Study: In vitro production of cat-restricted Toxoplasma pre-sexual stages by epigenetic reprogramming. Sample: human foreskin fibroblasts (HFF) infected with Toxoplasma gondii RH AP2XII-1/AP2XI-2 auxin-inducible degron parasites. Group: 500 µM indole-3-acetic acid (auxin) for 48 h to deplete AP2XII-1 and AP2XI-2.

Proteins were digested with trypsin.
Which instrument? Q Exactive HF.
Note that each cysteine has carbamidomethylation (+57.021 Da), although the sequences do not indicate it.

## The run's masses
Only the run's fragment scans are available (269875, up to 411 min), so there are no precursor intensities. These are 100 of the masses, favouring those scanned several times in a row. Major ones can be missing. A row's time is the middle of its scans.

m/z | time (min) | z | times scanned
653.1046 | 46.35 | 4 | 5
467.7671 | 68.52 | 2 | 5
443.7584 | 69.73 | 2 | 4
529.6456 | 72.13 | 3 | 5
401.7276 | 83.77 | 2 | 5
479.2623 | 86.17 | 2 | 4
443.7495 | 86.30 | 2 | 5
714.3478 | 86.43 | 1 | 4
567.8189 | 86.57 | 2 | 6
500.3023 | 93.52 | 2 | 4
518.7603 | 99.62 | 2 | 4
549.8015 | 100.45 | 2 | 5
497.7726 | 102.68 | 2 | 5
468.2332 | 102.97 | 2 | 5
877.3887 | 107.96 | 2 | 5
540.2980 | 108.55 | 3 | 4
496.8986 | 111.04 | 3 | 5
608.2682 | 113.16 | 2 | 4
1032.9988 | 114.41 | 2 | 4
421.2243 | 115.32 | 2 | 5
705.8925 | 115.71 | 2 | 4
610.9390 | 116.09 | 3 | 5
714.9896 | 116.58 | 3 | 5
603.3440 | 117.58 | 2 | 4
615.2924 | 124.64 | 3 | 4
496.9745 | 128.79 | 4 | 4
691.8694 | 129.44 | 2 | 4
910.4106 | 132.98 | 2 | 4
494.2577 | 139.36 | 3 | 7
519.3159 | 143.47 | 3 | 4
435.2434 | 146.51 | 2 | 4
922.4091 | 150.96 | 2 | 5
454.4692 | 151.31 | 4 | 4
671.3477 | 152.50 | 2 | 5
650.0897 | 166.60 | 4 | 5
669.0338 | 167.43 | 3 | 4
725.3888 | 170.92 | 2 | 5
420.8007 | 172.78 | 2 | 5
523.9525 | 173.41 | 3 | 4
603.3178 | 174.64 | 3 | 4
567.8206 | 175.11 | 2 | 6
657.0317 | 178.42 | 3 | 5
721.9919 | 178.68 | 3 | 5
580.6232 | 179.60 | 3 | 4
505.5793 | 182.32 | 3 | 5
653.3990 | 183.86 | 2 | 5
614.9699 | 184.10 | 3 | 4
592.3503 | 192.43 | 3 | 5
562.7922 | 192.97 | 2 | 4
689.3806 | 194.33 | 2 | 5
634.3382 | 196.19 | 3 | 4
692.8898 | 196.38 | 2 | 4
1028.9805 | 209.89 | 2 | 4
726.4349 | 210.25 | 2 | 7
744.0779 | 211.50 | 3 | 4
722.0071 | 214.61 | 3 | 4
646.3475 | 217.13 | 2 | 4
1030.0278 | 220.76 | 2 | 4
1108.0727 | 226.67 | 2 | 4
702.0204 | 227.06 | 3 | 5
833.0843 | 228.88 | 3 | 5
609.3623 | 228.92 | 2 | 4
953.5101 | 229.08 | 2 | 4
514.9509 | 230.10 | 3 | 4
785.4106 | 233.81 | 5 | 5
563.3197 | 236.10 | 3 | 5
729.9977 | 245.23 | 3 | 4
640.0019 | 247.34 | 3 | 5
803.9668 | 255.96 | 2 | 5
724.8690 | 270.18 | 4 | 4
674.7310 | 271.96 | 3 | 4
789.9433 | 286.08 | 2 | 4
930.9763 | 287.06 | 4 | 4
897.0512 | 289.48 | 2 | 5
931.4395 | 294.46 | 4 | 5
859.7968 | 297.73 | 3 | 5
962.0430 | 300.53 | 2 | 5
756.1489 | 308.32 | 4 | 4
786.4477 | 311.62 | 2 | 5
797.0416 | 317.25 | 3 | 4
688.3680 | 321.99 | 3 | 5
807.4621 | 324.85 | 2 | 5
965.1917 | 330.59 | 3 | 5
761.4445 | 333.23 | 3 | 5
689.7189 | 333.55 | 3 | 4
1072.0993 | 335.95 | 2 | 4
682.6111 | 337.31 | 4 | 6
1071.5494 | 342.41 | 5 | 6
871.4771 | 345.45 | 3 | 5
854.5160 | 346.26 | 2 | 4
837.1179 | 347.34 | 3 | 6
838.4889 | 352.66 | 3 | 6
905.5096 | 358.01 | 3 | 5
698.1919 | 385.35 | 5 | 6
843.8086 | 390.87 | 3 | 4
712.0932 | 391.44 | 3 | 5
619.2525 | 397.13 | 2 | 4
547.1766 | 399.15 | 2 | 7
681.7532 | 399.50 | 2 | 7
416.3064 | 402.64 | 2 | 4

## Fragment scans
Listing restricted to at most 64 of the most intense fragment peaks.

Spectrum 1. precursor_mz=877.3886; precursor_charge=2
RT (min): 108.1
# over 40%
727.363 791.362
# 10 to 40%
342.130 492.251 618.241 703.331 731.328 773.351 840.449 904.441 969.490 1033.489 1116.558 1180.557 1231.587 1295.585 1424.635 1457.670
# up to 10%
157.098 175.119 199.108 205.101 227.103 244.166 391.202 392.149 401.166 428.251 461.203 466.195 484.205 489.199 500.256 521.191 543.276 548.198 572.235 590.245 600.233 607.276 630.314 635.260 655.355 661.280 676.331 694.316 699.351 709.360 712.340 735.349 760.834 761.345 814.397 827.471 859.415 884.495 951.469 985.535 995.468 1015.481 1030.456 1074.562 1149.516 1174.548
Proposed peptide: TMPEDFELPSDTM(ox)PK
ID confidence: very strong
Peaks accounted for:
791.362	y7
727.363	y7-CH4SO
904.441	y8
1295.585	y11
1033.489	y9
1231.587	y11-CH4SO
342.130	int. PED
618.241	int. PEDFE
840.449	y8-CH4SO
1116.558	y10-CH4SO
731.328	int. PEDFEL
969.490	y9-CH4SO
1424.635	y12
1180.557	y10
773.351	y7-H2O
492.251	y4
489.199	int. PEDF
1015.481	y9-H2O
227.103	int. PE
761.345	y13++
694.316	y6
199.108	int. PE-CO
244.166	y2
392.149	int. EDF
205.101	a2
428.251	y4-CH4SO
607.276	y5
543.276	y5-CH4SO
630.314	y6-CH4SO
590.245	y5-NH3
391.202	y3
521.191	int. EDFE
401.166	int. PSDT

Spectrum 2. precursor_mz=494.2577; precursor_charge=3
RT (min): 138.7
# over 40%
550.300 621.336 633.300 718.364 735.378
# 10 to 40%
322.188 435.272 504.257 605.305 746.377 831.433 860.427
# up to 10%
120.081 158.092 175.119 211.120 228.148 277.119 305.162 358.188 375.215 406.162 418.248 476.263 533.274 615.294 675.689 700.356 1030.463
Proposed peptide: ARFEELNADLFR
ID confidence: very strong
Peaks accounted for:
633.300	b5
735.378	y6
550.300	y4
621.336	y5
435.272	y3
605.305	a5
746.377	b6
504.257	b4
860.427	b7
831.433	y7-NH3
322.188	y2
476.263	a4
615.294	b5-H2O
175.119	y1
305.162	y2-NH3
211.120	b2-NH3
533.274	y4-NH3
228.148	b2
418.248	y3-NH3
375.215	b3
120.081	F immonium
158.092	y1-NH3
358.188	b3-NH3
406.162	int. FEE
277.119	int. FE

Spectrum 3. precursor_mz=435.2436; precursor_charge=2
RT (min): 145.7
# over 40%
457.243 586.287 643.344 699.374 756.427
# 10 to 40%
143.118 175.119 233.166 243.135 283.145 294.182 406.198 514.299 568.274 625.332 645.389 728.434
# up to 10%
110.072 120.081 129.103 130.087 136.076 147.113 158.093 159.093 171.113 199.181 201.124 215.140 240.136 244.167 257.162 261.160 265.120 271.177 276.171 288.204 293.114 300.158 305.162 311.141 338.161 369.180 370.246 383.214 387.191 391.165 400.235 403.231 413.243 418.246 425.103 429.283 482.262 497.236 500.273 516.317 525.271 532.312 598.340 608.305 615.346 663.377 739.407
Proposed peptide: GLLEYFK
ID confidence: very strong
Peaks accounted for:
699.374	y5
586.287	y4
457.243	y3
294.182	y2
143.118	a2
568.274	y4-H2O
243.135	int. LE
406.198	int. LEY
283.145	int. YF-CO
120.081	F immonium
129.103	y1-H2O
136.076	Y immonium
147.113	y1
215.140	int. LE-CO
265.120	int. EY-CO
171.113	b2
293.114	int. EY
130.087	y1-NH3
276.171	y2-H2O
413.243	b4
311.141	int. YF

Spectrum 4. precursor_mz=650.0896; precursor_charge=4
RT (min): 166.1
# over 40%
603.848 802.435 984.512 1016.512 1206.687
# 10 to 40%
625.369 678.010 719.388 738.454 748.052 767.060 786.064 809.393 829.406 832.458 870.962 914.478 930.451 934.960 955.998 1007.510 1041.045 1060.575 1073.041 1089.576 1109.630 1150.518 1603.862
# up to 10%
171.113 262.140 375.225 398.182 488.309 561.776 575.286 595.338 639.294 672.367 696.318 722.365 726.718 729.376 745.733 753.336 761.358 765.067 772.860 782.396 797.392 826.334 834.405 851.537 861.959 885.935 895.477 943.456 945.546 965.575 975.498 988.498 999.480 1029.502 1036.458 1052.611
Proposed peptide: LGAGGPLGM(ox)SHPYHPGSNLLHLLDK
ID confidence: very strong
Peaks accounted for:
1206.687	y11
1016.512	y18++
984.512	y18-CH4SO++
603.848	y11++
802.435	y14++
1603.862	y14
748.052	y20+++
1109.630	y10
914.478	y16++
786.064	y22+++
625.369	y5
1007.510	y18-H2O++
767.060	y21+++
1041.045	y19-CH4SO++
678.010	y18+++
1073.041	y19++
738.454	y6
930.451	b19++
870.962	y15++
488.309	y4
1052.611	y9
375.225	y3
672.367	y12++
171.113	b2
639.294	int. PLGM(ox)SH
965.575	y8
262.140	y2
851.537	y7
861.959	y15-H2O++
398.182	int. HPY
595.338	y11-NH3++

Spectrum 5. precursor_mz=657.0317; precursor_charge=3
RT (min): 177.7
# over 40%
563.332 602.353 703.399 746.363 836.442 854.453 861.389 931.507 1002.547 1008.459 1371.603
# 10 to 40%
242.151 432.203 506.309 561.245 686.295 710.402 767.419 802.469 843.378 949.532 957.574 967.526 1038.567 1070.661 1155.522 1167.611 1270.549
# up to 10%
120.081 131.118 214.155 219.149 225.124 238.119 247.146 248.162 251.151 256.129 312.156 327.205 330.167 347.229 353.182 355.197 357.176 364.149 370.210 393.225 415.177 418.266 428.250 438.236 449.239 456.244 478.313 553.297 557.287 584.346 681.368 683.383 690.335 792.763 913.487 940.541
Proposed peptide: HLAALGFGSIAEVTPSAVTK
ID confidence: very strong
Peaks accounted for:
836.442	b9-H2O
854.453	b9
602.353	y6
1002.547	y10
703.399	y7
931.507	y9
563.332	b6
802.469	y8
767.419	b8
1167.611	b12
710.402	b7
967.526	b10
506.309	b5
949.532	b10-H2O
1038.567	b11
242.151	int. ALG
456.244	int. PSAVT
913.487	y9-H2O
393.225	b4
120.081	F immonium
355.197	int. PSAV
251.151	b2
347.229	y3
256.129	int. PSA
248.162	y2
584.346	y6-H2O
238.119	int. PSA-H2O
478.313	a5
357.176	int. TPSA
330.167	int. EVT
418.266	y4
312.156	int. EVT-H2O

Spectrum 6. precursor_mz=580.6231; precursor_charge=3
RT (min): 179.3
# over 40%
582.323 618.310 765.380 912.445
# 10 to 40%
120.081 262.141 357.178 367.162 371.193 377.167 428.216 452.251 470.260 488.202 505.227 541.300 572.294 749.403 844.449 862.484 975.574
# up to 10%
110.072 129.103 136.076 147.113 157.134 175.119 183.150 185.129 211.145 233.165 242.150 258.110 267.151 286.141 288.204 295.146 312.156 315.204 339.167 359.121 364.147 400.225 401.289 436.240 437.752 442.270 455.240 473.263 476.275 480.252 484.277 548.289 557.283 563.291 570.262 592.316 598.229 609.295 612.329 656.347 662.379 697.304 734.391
Proposed peptide: IAADVAASEFFLQDDK
ID confidence: very strong
Peaks accounted for:
765.380	y6
912.445	y7
618.310	y5
505.227	y4
488.202	y4-NH3
377.167	y3
120.081	F immonium
357.178	int. LQD
470.260	b5
541.300	b6
262.141	y2
371.193	b4
452.251	b5-H2O
185.129	b2
258.110	int. AAD
286.141	int. ADV
157.134	a2
359.121	int. QDD
267.151	int. FF-CO
295.146	int. FF
147.113	y1
129.103	y1-H2O
242.150	int. LQ
442.270	a5

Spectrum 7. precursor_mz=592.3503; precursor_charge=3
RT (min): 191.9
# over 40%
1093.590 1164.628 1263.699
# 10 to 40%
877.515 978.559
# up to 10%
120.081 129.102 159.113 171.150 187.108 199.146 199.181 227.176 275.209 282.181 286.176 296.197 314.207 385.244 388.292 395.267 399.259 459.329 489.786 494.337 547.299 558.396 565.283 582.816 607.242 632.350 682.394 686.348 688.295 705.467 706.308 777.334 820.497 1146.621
Proposed peptide: LLSVVVADTGDFVALKK
ID confidence: very strong
Peaks accounted for:
1164.628	y11
1263.699	y12
1093.590	y10
978.559	y9
877.515	y8
705.467	y6
199.181	a2
459.329	y4
286.176	int. SVV
1146.621	y11-H2O
632.350	y12++
187.108	int. SV
820.497	y7
227.176	b2
582.816	y11++
171.150	int. VV-CO
159.113	int. SV-CO
296.197	b3-H2O
558.396	y5
385.244	int. SVVV
199.146	int. VV
388.292	y3
489.786	y9++
399.259	int. LSVV
547.299	y10++
275.209	y2
129.102	y1-H2O
494.337	b5-H2O
395.267	b4-H2O
120.081	F immonium
314.207	b3

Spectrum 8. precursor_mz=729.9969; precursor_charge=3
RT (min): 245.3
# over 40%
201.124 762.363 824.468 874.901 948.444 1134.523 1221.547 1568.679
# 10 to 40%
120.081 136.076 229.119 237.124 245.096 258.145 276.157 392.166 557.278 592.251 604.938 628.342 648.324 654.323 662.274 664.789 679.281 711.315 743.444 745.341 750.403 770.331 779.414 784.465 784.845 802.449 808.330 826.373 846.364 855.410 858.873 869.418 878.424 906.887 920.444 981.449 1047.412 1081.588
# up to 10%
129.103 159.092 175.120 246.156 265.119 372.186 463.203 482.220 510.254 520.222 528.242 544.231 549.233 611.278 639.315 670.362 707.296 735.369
Proposed peptide: DIFPM(ox)FAESWWNKEDEK
ID confidence: very strong
Peaks accounted for:
948.444	y7
1568.679	y12
1221.547	y9
874.901	y14-CH4SO++
762.363	y6
201.124	a2
1134.523	y8
906.887	y14++
826.373	b13-NH3++
711.315	y11++
120.081	F immonium
784.845	y12++
229.119	b2
745.341	y6-NH3
258.145	y2-H2O
276.157	y2
648.324	y5
245.096	int. PM(ox)
372.186	int. NKE
520.222	y4
611.278	y9++
159.092	W immonium
129.103	y1-H2O

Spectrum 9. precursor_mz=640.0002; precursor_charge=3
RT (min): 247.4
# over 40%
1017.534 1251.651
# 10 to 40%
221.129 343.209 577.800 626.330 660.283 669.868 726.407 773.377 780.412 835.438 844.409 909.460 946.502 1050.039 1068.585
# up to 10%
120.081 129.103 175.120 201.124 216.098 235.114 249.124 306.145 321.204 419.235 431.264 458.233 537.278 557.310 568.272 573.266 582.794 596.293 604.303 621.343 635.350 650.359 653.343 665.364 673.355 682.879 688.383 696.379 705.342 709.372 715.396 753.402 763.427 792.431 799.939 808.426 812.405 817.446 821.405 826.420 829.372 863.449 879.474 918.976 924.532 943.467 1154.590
Proposed peptide: TFSFALPHAEFLVDPAR
ID confidence: very strong
Peaks accounted for:
1251.651	y11
1017.534	y9
626.330	y11++
343.209	y3
946.502	y8
835.438	y15++
221.129	a2
577.800	y10++
1154.590	y10
817.446	y7
709.372	y13-H2O++
120.081	F immonium
306.145	int. SFA
826.420	y15-H2O++
682.879	y12++
863.449	b16-H2O++
557.310	y5
249.124	b2
175.120	y1
458.233	y4

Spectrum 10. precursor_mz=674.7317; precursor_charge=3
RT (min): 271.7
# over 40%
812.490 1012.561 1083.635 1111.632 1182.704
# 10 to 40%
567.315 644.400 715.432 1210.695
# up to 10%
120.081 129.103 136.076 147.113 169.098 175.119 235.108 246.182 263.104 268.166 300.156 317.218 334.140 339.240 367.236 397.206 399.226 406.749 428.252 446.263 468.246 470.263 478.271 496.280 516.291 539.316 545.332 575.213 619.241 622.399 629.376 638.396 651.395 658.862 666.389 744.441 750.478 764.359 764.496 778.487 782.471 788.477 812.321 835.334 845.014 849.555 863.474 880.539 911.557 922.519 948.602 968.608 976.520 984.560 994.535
Proposed peptide: DFALLRPAAGVVPAVVEAVK
ID confidence: very strong
Peaks accounted for:
1012.561	b10
1111.632	b11
1083.635	a11
812.490	y8
1182.704	a12
1210.695	b12
715.432	y7
567.315	int. PAVVEA
644.400	y6
911.557	y9
235.108	a2
984.560	a10
880.539	y18++
406.749	y8++
496.280	int. PAVVE
545.332	y5
446.263	y4
263.104	b2
334.140	b3
268.166	int. VPA
994.535	b10-H2O
367.236	int. VVPA
120.081	F immonium
788.477	y16++
399.226	int. AVVE
169.098	int. PA
317.218	y3
300.156	int. VEA
428.252	y4-H2O
147.113	y1
478.271	b9++
129.103	y1-H2O
246.182	y2

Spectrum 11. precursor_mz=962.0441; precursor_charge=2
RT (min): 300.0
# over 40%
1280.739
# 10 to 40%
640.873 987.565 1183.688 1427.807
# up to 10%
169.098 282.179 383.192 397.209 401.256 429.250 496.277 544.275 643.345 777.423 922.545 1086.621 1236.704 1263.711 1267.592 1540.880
Proposed peptide: VDPALFPPVPLFTAVPSR
ID confidence: strong
Peaks accounted for:
1280.739	y12
1427.807	y13
987.565	y9
1183.688	y11
640.873	y12++
1263.711	y12-NH3
643.345	b6
1540.880	y14
496.277	b5
282.179	int. PAL
1086.621	y10
397.209	int. DPAL
383.192	b4
777.423	y7
429.250	int. PALF
169.098	int. PA

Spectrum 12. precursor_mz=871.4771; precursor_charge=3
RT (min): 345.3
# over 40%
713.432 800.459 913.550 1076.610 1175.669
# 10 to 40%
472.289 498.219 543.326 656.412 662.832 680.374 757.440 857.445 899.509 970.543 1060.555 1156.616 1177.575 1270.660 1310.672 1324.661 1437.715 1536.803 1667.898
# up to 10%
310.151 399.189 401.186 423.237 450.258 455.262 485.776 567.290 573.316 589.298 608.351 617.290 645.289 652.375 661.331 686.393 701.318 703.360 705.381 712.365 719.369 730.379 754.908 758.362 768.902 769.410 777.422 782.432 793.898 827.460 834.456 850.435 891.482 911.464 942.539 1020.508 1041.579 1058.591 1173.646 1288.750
Proposed peptide: TAHISGLPPSTDFIVYLSGLAPSIR
ID confidence: very strong
Peaks accounted for:
800.459	y8
1076.610	y10
1175.669	y11
713.432	y7
913.550	y9
680.374	b7
1324.661	b13
472.289	y4
1177.575	b12
543.326	y5
1437.715	b14
662.832	b13++
498.219	int. PPSTD
656.412	y6
1536.803	b15
1288.750	y12
719.369	b14++
652.375	a7
645.289	int. PPSTDF
567.290	b6
455.262	y4-NH3
1058.591	y10-H2O
777.422	b8
850.435	b16++
423.237	b4
589.298	b12++
768.902	b15++
310.151	b3

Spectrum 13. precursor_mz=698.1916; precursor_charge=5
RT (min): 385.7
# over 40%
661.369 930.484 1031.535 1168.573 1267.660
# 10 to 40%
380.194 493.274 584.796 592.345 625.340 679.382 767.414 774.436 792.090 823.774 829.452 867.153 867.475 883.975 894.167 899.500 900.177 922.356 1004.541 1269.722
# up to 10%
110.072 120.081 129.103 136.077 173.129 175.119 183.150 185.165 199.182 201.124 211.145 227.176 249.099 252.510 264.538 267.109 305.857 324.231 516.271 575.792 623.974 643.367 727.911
Proposed peptide: EHLLVSIPLLINHLQAESIVVHTYAAHALER
ID confidence: strong
Peaks accounted for:
1031.535	y9
1168.573	y10
1267.660	y11
930.484	y8
661.369	b6-H2O
1004.541	y18++
767.414	y7
883.975	y16++
774.436	b7-H2O
679.382	b6
380.194	b3
592.345	b5
584.796	y10++
493.274	b4
625.340	y5
516.271	y9++
575.792	y10-H2O++
324.231	int. IPL
267.109	b2
249.099	b2-H2O
183.150	int. IP-CO
110.072	H immonium
175.119	y1
211.145	int. IP
173.129	int. SI-CO
227.176	int. LL
199.182	int. LL-CO
201.124	int. SI
136.077	Y immonium

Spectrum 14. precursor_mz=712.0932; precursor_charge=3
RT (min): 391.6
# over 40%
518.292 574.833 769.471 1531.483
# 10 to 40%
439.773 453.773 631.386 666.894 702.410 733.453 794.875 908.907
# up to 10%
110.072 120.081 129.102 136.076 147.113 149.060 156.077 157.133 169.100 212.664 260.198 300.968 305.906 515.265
Proposed peptide: AILRFPAHELIAAMVAAVLK
ID confidence: strong
Peaks accounted for:
769.471	b7
518.292	b9++
574.833	b10++
702.410	b13++
453.773	b8++
666.894	b12++
260.198	y2
110.072	H immonium
120.081	F immonium
129.102	y1-H2O
157.133	a2
147.113	y1

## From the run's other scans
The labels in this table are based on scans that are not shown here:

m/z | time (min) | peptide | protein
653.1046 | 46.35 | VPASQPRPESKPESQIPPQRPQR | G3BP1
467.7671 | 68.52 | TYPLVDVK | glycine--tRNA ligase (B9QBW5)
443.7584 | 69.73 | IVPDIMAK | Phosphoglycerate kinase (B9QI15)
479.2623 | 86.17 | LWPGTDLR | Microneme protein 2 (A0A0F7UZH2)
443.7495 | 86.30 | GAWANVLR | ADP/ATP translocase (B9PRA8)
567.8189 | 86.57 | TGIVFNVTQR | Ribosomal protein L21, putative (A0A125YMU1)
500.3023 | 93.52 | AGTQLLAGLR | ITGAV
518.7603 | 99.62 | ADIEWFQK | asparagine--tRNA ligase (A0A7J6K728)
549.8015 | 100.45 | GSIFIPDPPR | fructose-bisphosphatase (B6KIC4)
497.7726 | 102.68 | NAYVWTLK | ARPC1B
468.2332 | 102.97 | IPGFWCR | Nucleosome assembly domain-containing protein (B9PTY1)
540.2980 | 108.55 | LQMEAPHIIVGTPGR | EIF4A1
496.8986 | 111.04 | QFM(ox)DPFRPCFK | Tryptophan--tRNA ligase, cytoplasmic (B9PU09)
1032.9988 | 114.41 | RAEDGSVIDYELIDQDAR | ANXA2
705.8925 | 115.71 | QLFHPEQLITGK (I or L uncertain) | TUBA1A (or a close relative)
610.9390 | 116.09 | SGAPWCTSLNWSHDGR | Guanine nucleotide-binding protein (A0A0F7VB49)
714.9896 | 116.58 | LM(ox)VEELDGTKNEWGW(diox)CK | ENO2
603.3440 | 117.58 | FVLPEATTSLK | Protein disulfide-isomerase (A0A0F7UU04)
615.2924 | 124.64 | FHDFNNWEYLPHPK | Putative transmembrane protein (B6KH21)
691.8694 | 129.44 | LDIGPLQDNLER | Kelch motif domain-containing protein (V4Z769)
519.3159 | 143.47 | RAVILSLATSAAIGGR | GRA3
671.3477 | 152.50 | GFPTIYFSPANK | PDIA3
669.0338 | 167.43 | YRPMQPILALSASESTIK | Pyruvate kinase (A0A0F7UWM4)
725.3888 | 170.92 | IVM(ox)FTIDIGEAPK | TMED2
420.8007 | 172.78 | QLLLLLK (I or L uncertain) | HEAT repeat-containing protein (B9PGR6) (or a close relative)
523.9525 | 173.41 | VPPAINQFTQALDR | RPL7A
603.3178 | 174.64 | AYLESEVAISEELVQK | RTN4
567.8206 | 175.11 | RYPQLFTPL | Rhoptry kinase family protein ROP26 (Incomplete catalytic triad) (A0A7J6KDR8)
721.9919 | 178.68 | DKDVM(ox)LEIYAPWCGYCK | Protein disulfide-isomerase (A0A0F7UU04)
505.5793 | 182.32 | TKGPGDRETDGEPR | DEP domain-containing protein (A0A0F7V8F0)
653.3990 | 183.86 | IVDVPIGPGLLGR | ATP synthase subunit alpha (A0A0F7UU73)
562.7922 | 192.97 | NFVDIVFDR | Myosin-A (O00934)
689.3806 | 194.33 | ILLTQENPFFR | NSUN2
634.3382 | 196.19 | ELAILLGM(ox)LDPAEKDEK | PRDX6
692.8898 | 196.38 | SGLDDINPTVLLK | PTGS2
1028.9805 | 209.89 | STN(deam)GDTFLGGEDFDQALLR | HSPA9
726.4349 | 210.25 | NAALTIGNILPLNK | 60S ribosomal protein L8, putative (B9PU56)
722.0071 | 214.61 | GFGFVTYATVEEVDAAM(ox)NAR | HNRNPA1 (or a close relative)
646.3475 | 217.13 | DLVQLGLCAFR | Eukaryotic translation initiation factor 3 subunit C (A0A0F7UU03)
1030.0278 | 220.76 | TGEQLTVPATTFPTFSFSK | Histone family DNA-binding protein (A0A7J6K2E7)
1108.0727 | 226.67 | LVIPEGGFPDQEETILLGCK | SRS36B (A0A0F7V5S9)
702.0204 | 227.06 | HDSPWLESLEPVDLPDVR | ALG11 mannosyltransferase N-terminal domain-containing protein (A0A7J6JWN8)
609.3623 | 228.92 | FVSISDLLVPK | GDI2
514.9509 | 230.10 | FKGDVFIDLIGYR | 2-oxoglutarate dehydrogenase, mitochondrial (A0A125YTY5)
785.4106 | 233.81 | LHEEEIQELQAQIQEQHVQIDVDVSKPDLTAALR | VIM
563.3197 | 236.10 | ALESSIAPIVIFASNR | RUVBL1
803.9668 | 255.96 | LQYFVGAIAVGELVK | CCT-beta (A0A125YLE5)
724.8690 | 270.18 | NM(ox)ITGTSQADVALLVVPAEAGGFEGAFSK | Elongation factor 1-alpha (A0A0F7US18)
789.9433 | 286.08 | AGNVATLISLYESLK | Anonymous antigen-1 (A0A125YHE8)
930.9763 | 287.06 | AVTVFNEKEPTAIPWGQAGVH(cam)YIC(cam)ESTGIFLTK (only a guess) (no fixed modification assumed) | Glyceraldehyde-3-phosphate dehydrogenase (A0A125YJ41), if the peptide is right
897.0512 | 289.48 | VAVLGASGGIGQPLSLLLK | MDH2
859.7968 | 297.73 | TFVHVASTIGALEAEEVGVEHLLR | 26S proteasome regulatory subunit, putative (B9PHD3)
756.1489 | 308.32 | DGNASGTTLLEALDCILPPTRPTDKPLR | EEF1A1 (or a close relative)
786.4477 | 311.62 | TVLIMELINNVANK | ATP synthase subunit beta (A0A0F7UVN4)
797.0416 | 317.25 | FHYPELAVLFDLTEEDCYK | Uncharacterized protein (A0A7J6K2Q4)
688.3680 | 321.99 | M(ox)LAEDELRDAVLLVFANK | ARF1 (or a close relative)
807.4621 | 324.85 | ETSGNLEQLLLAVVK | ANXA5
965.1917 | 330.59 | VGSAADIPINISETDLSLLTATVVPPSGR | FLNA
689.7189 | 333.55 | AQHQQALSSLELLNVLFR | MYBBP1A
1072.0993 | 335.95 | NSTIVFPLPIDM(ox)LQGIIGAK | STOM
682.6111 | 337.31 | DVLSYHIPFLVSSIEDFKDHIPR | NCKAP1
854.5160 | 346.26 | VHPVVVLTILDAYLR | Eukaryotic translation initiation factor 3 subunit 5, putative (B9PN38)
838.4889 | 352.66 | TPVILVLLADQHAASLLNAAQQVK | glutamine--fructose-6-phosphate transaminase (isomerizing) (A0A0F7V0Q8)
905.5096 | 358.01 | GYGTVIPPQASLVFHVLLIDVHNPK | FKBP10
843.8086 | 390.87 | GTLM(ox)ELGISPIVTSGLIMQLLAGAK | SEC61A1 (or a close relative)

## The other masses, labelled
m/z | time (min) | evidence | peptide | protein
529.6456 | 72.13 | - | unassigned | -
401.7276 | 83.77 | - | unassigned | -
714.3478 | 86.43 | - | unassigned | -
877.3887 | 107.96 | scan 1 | TMPEDFELPSDTM(ox)PK | Cytochrome c oxidase, putative (B6KPB2)
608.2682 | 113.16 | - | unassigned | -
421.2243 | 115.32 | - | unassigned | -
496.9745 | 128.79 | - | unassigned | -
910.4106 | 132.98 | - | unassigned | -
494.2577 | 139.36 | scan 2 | ARFEELNADLFR | HSPA8 (or a close relative)
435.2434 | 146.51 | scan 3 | GLLEYFK | ATL3
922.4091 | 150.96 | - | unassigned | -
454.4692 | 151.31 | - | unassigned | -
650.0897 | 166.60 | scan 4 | LGAGGPLGM(ox)SHPYHPGSNLLHLLDK | Polypyrimidine track-binding protein, putative (B9PTG9)
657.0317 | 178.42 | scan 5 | HLAALGFGSIAEVTPSAVTK | Leucyl aminopeptidase LAP (A0A125YKM7)
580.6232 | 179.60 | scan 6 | IAADVAASEFFLQDDK | ENO2
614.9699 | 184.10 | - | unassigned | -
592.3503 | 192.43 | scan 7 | LLSVVVADTGDFVALKK | transaldolase (A0A0F7V1Q1)
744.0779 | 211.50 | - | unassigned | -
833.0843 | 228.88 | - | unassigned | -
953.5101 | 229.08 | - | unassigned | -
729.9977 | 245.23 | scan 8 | DIFPM(ox)FAESWWNKEDEK | SAG-related sequence SRS40D (A0A7J6K1T8)
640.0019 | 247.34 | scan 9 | TFSFALPHAEFLVDPAR | C2H2 type zinc-finger protein (A0A125YUH2)
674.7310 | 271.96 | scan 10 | DFALLRPAAGVVPAVVEAVK | Armadillo/beta-catenin family repeat-containing protein (A0A0F7UST5)
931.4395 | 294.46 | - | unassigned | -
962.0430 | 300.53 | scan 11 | VDPALFPPVPLFTAVPSR | MOGS
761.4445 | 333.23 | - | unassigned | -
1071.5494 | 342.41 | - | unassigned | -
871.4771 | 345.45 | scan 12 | TAHISGLPPSTDFIVYLSGLAPSIR | TNC
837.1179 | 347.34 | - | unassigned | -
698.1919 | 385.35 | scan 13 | EHLLVSIPLLINHLQAESIVVHTYAAHALER | CSE1L
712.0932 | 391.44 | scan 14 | AILRFPAHELIAAMVAAVLK | Pyrophosphate--fructose 6-phosphate 1-phosphotransferase (B9Q857)
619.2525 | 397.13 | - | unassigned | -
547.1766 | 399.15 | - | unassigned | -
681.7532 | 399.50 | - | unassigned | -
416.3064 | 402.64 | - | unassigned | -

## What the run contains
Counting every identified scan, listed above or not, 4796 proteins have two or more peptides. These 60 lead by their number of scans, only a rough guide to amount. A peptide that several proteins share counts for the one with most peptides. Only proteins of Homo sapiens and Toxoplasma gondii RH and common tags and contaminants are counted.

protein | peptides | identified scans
Elongation factor 1-alpha (BN1205_013060, A0A0F7US18, Toxoplasma gondii) | 47 | 558
Actin, cytoplasmic 2 (ACTG1, P63261, Homo sapiens) | 47 | 476
Pyrophosphate--fructose 6-phosphate 1-phosphotransferase (BN1205_067980, B9Q857, Toxoplasma gondii) | 88 | 468
Myosin-9 (MYH9, P35579, Homo sapiens) | 115 | 410
Glyceraldehyde-3-phosphate dehydrogenase (TGVEG_289690, A0A125YJ41, Toxoplasma gondii) | 35 | 358
Elongation factor 2, putative (BN1205_043820, B6KID3, Toxoplasma gondii) | 56 | 357
Neuroblast differentiation-associated protein AHNAK (AHNAK, Q09666, Homo sapiens) | 170 | 331
Enolase 2 (ENO2, Q9BPL7, Toxoplasma gondii) | 33 | 331
Filamin-A (FLNA, P21333, Homo sapiens) | 108 | 297
Anonymous antigen-1 (TGVEG_312630, A0A125YHE8, Toxoplasma gondii) | 91 | 294
Plectin (PLEC, Q15149, Homo sapiens) | 140 | 254
Collagen alpha-3(VI) chain (COL6A3, P12111, Homo sapiens) | 92 | 239
L-lactate dehydrogenase (BN1205_023290, A0A0F7UY31, Toxoplasma gondii) | 28 | 223
Actin (ACT1, P53476, Toxoplasma gondii) | 34 | 222
Pyruvate kinase (BN1205_077720, A0A0F7UWM4, Toxoplasma gondii) | 31 | 221
cAMP-dependent protein kinase (TGRH88_021190, Q1JSD9, Toxoplasma gondii) | 47 | 218
Glyceraldehyde-3-phosphate dehydrogenase (GAPDH, P04406, Homo sapiens) | 17 | 213
Pyruvate kinase PKM (PKM, P14618, Homo sapiens) | 42 | 210
Fructose-bisphosphate aldolase 1 (ald-1, Q8I8I2, Toxoplasma gondii) | 36 | 208
60 kDa heat shock protein, mitochondrial (HSPD1, P10809, Homo sapiens) | 37 | 201
Talin-1 (TLN1, Q9Y490, Homo sapiens) | 89 | 199
Tryptophan--tRNA ligase, cytoplasmic (TGVEG_288360, B9PU09, Toxoplasma gondii) | 48 | 197
Tubulin beta chain (TUBB, P07437, Homo sapiens) | 36 | 197
Heat shock protein 90 (BN1205_082150, A0A0F7V6Y1, Toxoplasma gondii) | 46 | 195
Annexin A2 (ANXA2, P07355, Homo sapiens) | 28 | 195
Chaperonin protein BiP (BN1205_095730, A0A0F7V8D8, Toxoplasma gondii) | 43 | 194
Clathrin heavy chain 1 (CLTC, Q00610, Homo sapiens) | 73 | 187
Rhoptry protein 8 (ROP8, A0A0B5KXC2, Toxoplasma gondii) | 29 | 187
Collagen alpha-1(XII) chain (COL12A1, Q99715, Homo sapiens) | 98 | 186
RNA helicase (BN1205_001330, A0A0F7VFL4, Toxoplasma gondii) | 33 | 184
Tubulin alpha-1A chain (TUBA1A, Q71U36, Homo sapiens) (or a close relative) | 32 | 180
Heat shock protein 70, putative (BN1205_021100, A0A0F7V4M1, Toxoplasma gondii) | 36 | 177
Myoferlin (MYOF, Q9NZM1, Homo sapiens) | 88 | 171
Cytoplasmic dynein 1 heavy chain 1 (DYNC1H1, Q14204, Homo sapiens) | 110 | 168
Clathrin heavy chain (BN1205_084360, B9PTE8, Toxoplasma gondii) | 65 | 168
Polymorphic pseudokinase ROP5 (ROP5, F2YGR7, Toxoplasma gondii) | 39 | 168
Vimentin (VIM, P08670, Homo sapiens) | 40 | 167
Alpha-actinin-1 (ACTN1, P12814, Homo sapiens) | 54 | 164
Elongation factor 1-alpha 1 (EEF1A1, P68104, Homo sapiens) (or a close relative) | 21 | 158
DNA-dependent protein kinase catalytic subunit (PRKDC, P78527, Homo sapiens) | 96 | 155
Aminopeptidase N (ANPEP, P15144, Homo sapiens) | 40 | 155
Glutamate/leucine/phenylalanine/valine dehydrogenase family protein (TGVEG_249390, A0A125YQU5, Toxoplasma gondii) | 48 | 153
Myosin-A (O00934, Toxoplasma gondii) | 41 | 153
ATP synthase F(1) complex subunit beta, mitochondrial (ATP5F1B, P06576, Homo sapiens) | 27 | 151
Alanine--tRNA ligase (TGVEG_219540, V4Z4M5, Toxoplasma gondii) | 43 | 150
Endoplasmin (HSP90B1, P14625, Homo sapiens) | 33 | 148
Protein disulfide-isomerase (BN1205_009420, A0A0F7UU04, Toxoplasma gondii) | 31 | 146
Putative GCN1 (TGRH88_075740, A0A7J6K2U3, Toxoplasma gondii) | 81 | 138
Cell division protein CDC48CY (TGVEG_273090, B9PFU8, Toxoplasma gondii) | 38 | 136
Annexin A6 (ANXA6, P08133, Homo sapiens) | 40 | 134
Heat shock protein 90, putative (BN1205_104350, B9QJS4, Toxoplasma gondii) | 38 | 134
Serpin H1 (SERPINH1, P50454, Homo sapiens) | 27 | 133
Endoplasmic reticulum chaperone BiP (HSPA5, P11021, Homo sapiens) | 28 | 130
Alpha-enolase (ENO1, P06733, Homo sapiens) | 25 | 129
Heat shock protein HSP 90-alpha (HSP90AA1, P07900, Homo sapiens) | 43 | 125
L-lactate dehydrogenase A chain (LDHA, P00338, Homo sapiens) | 26 | 125
leucine--tRNA ligase (TGVEG_292080, V4ZJI5, Toxoplasma gondii) | 44 | 124
proline--tRNA ligase (TGVEG_219850, A0A125YZ49, Toxoplasma gondii) | 42 | 124
Heat shock protein (BN1205_000570, B6KHU4, Toxoplasma gondii) | 30 | 123
Phosphoglycerate kinase (BN1205_009660, B9QI15, Toxoplasma gondii) | 30 | 122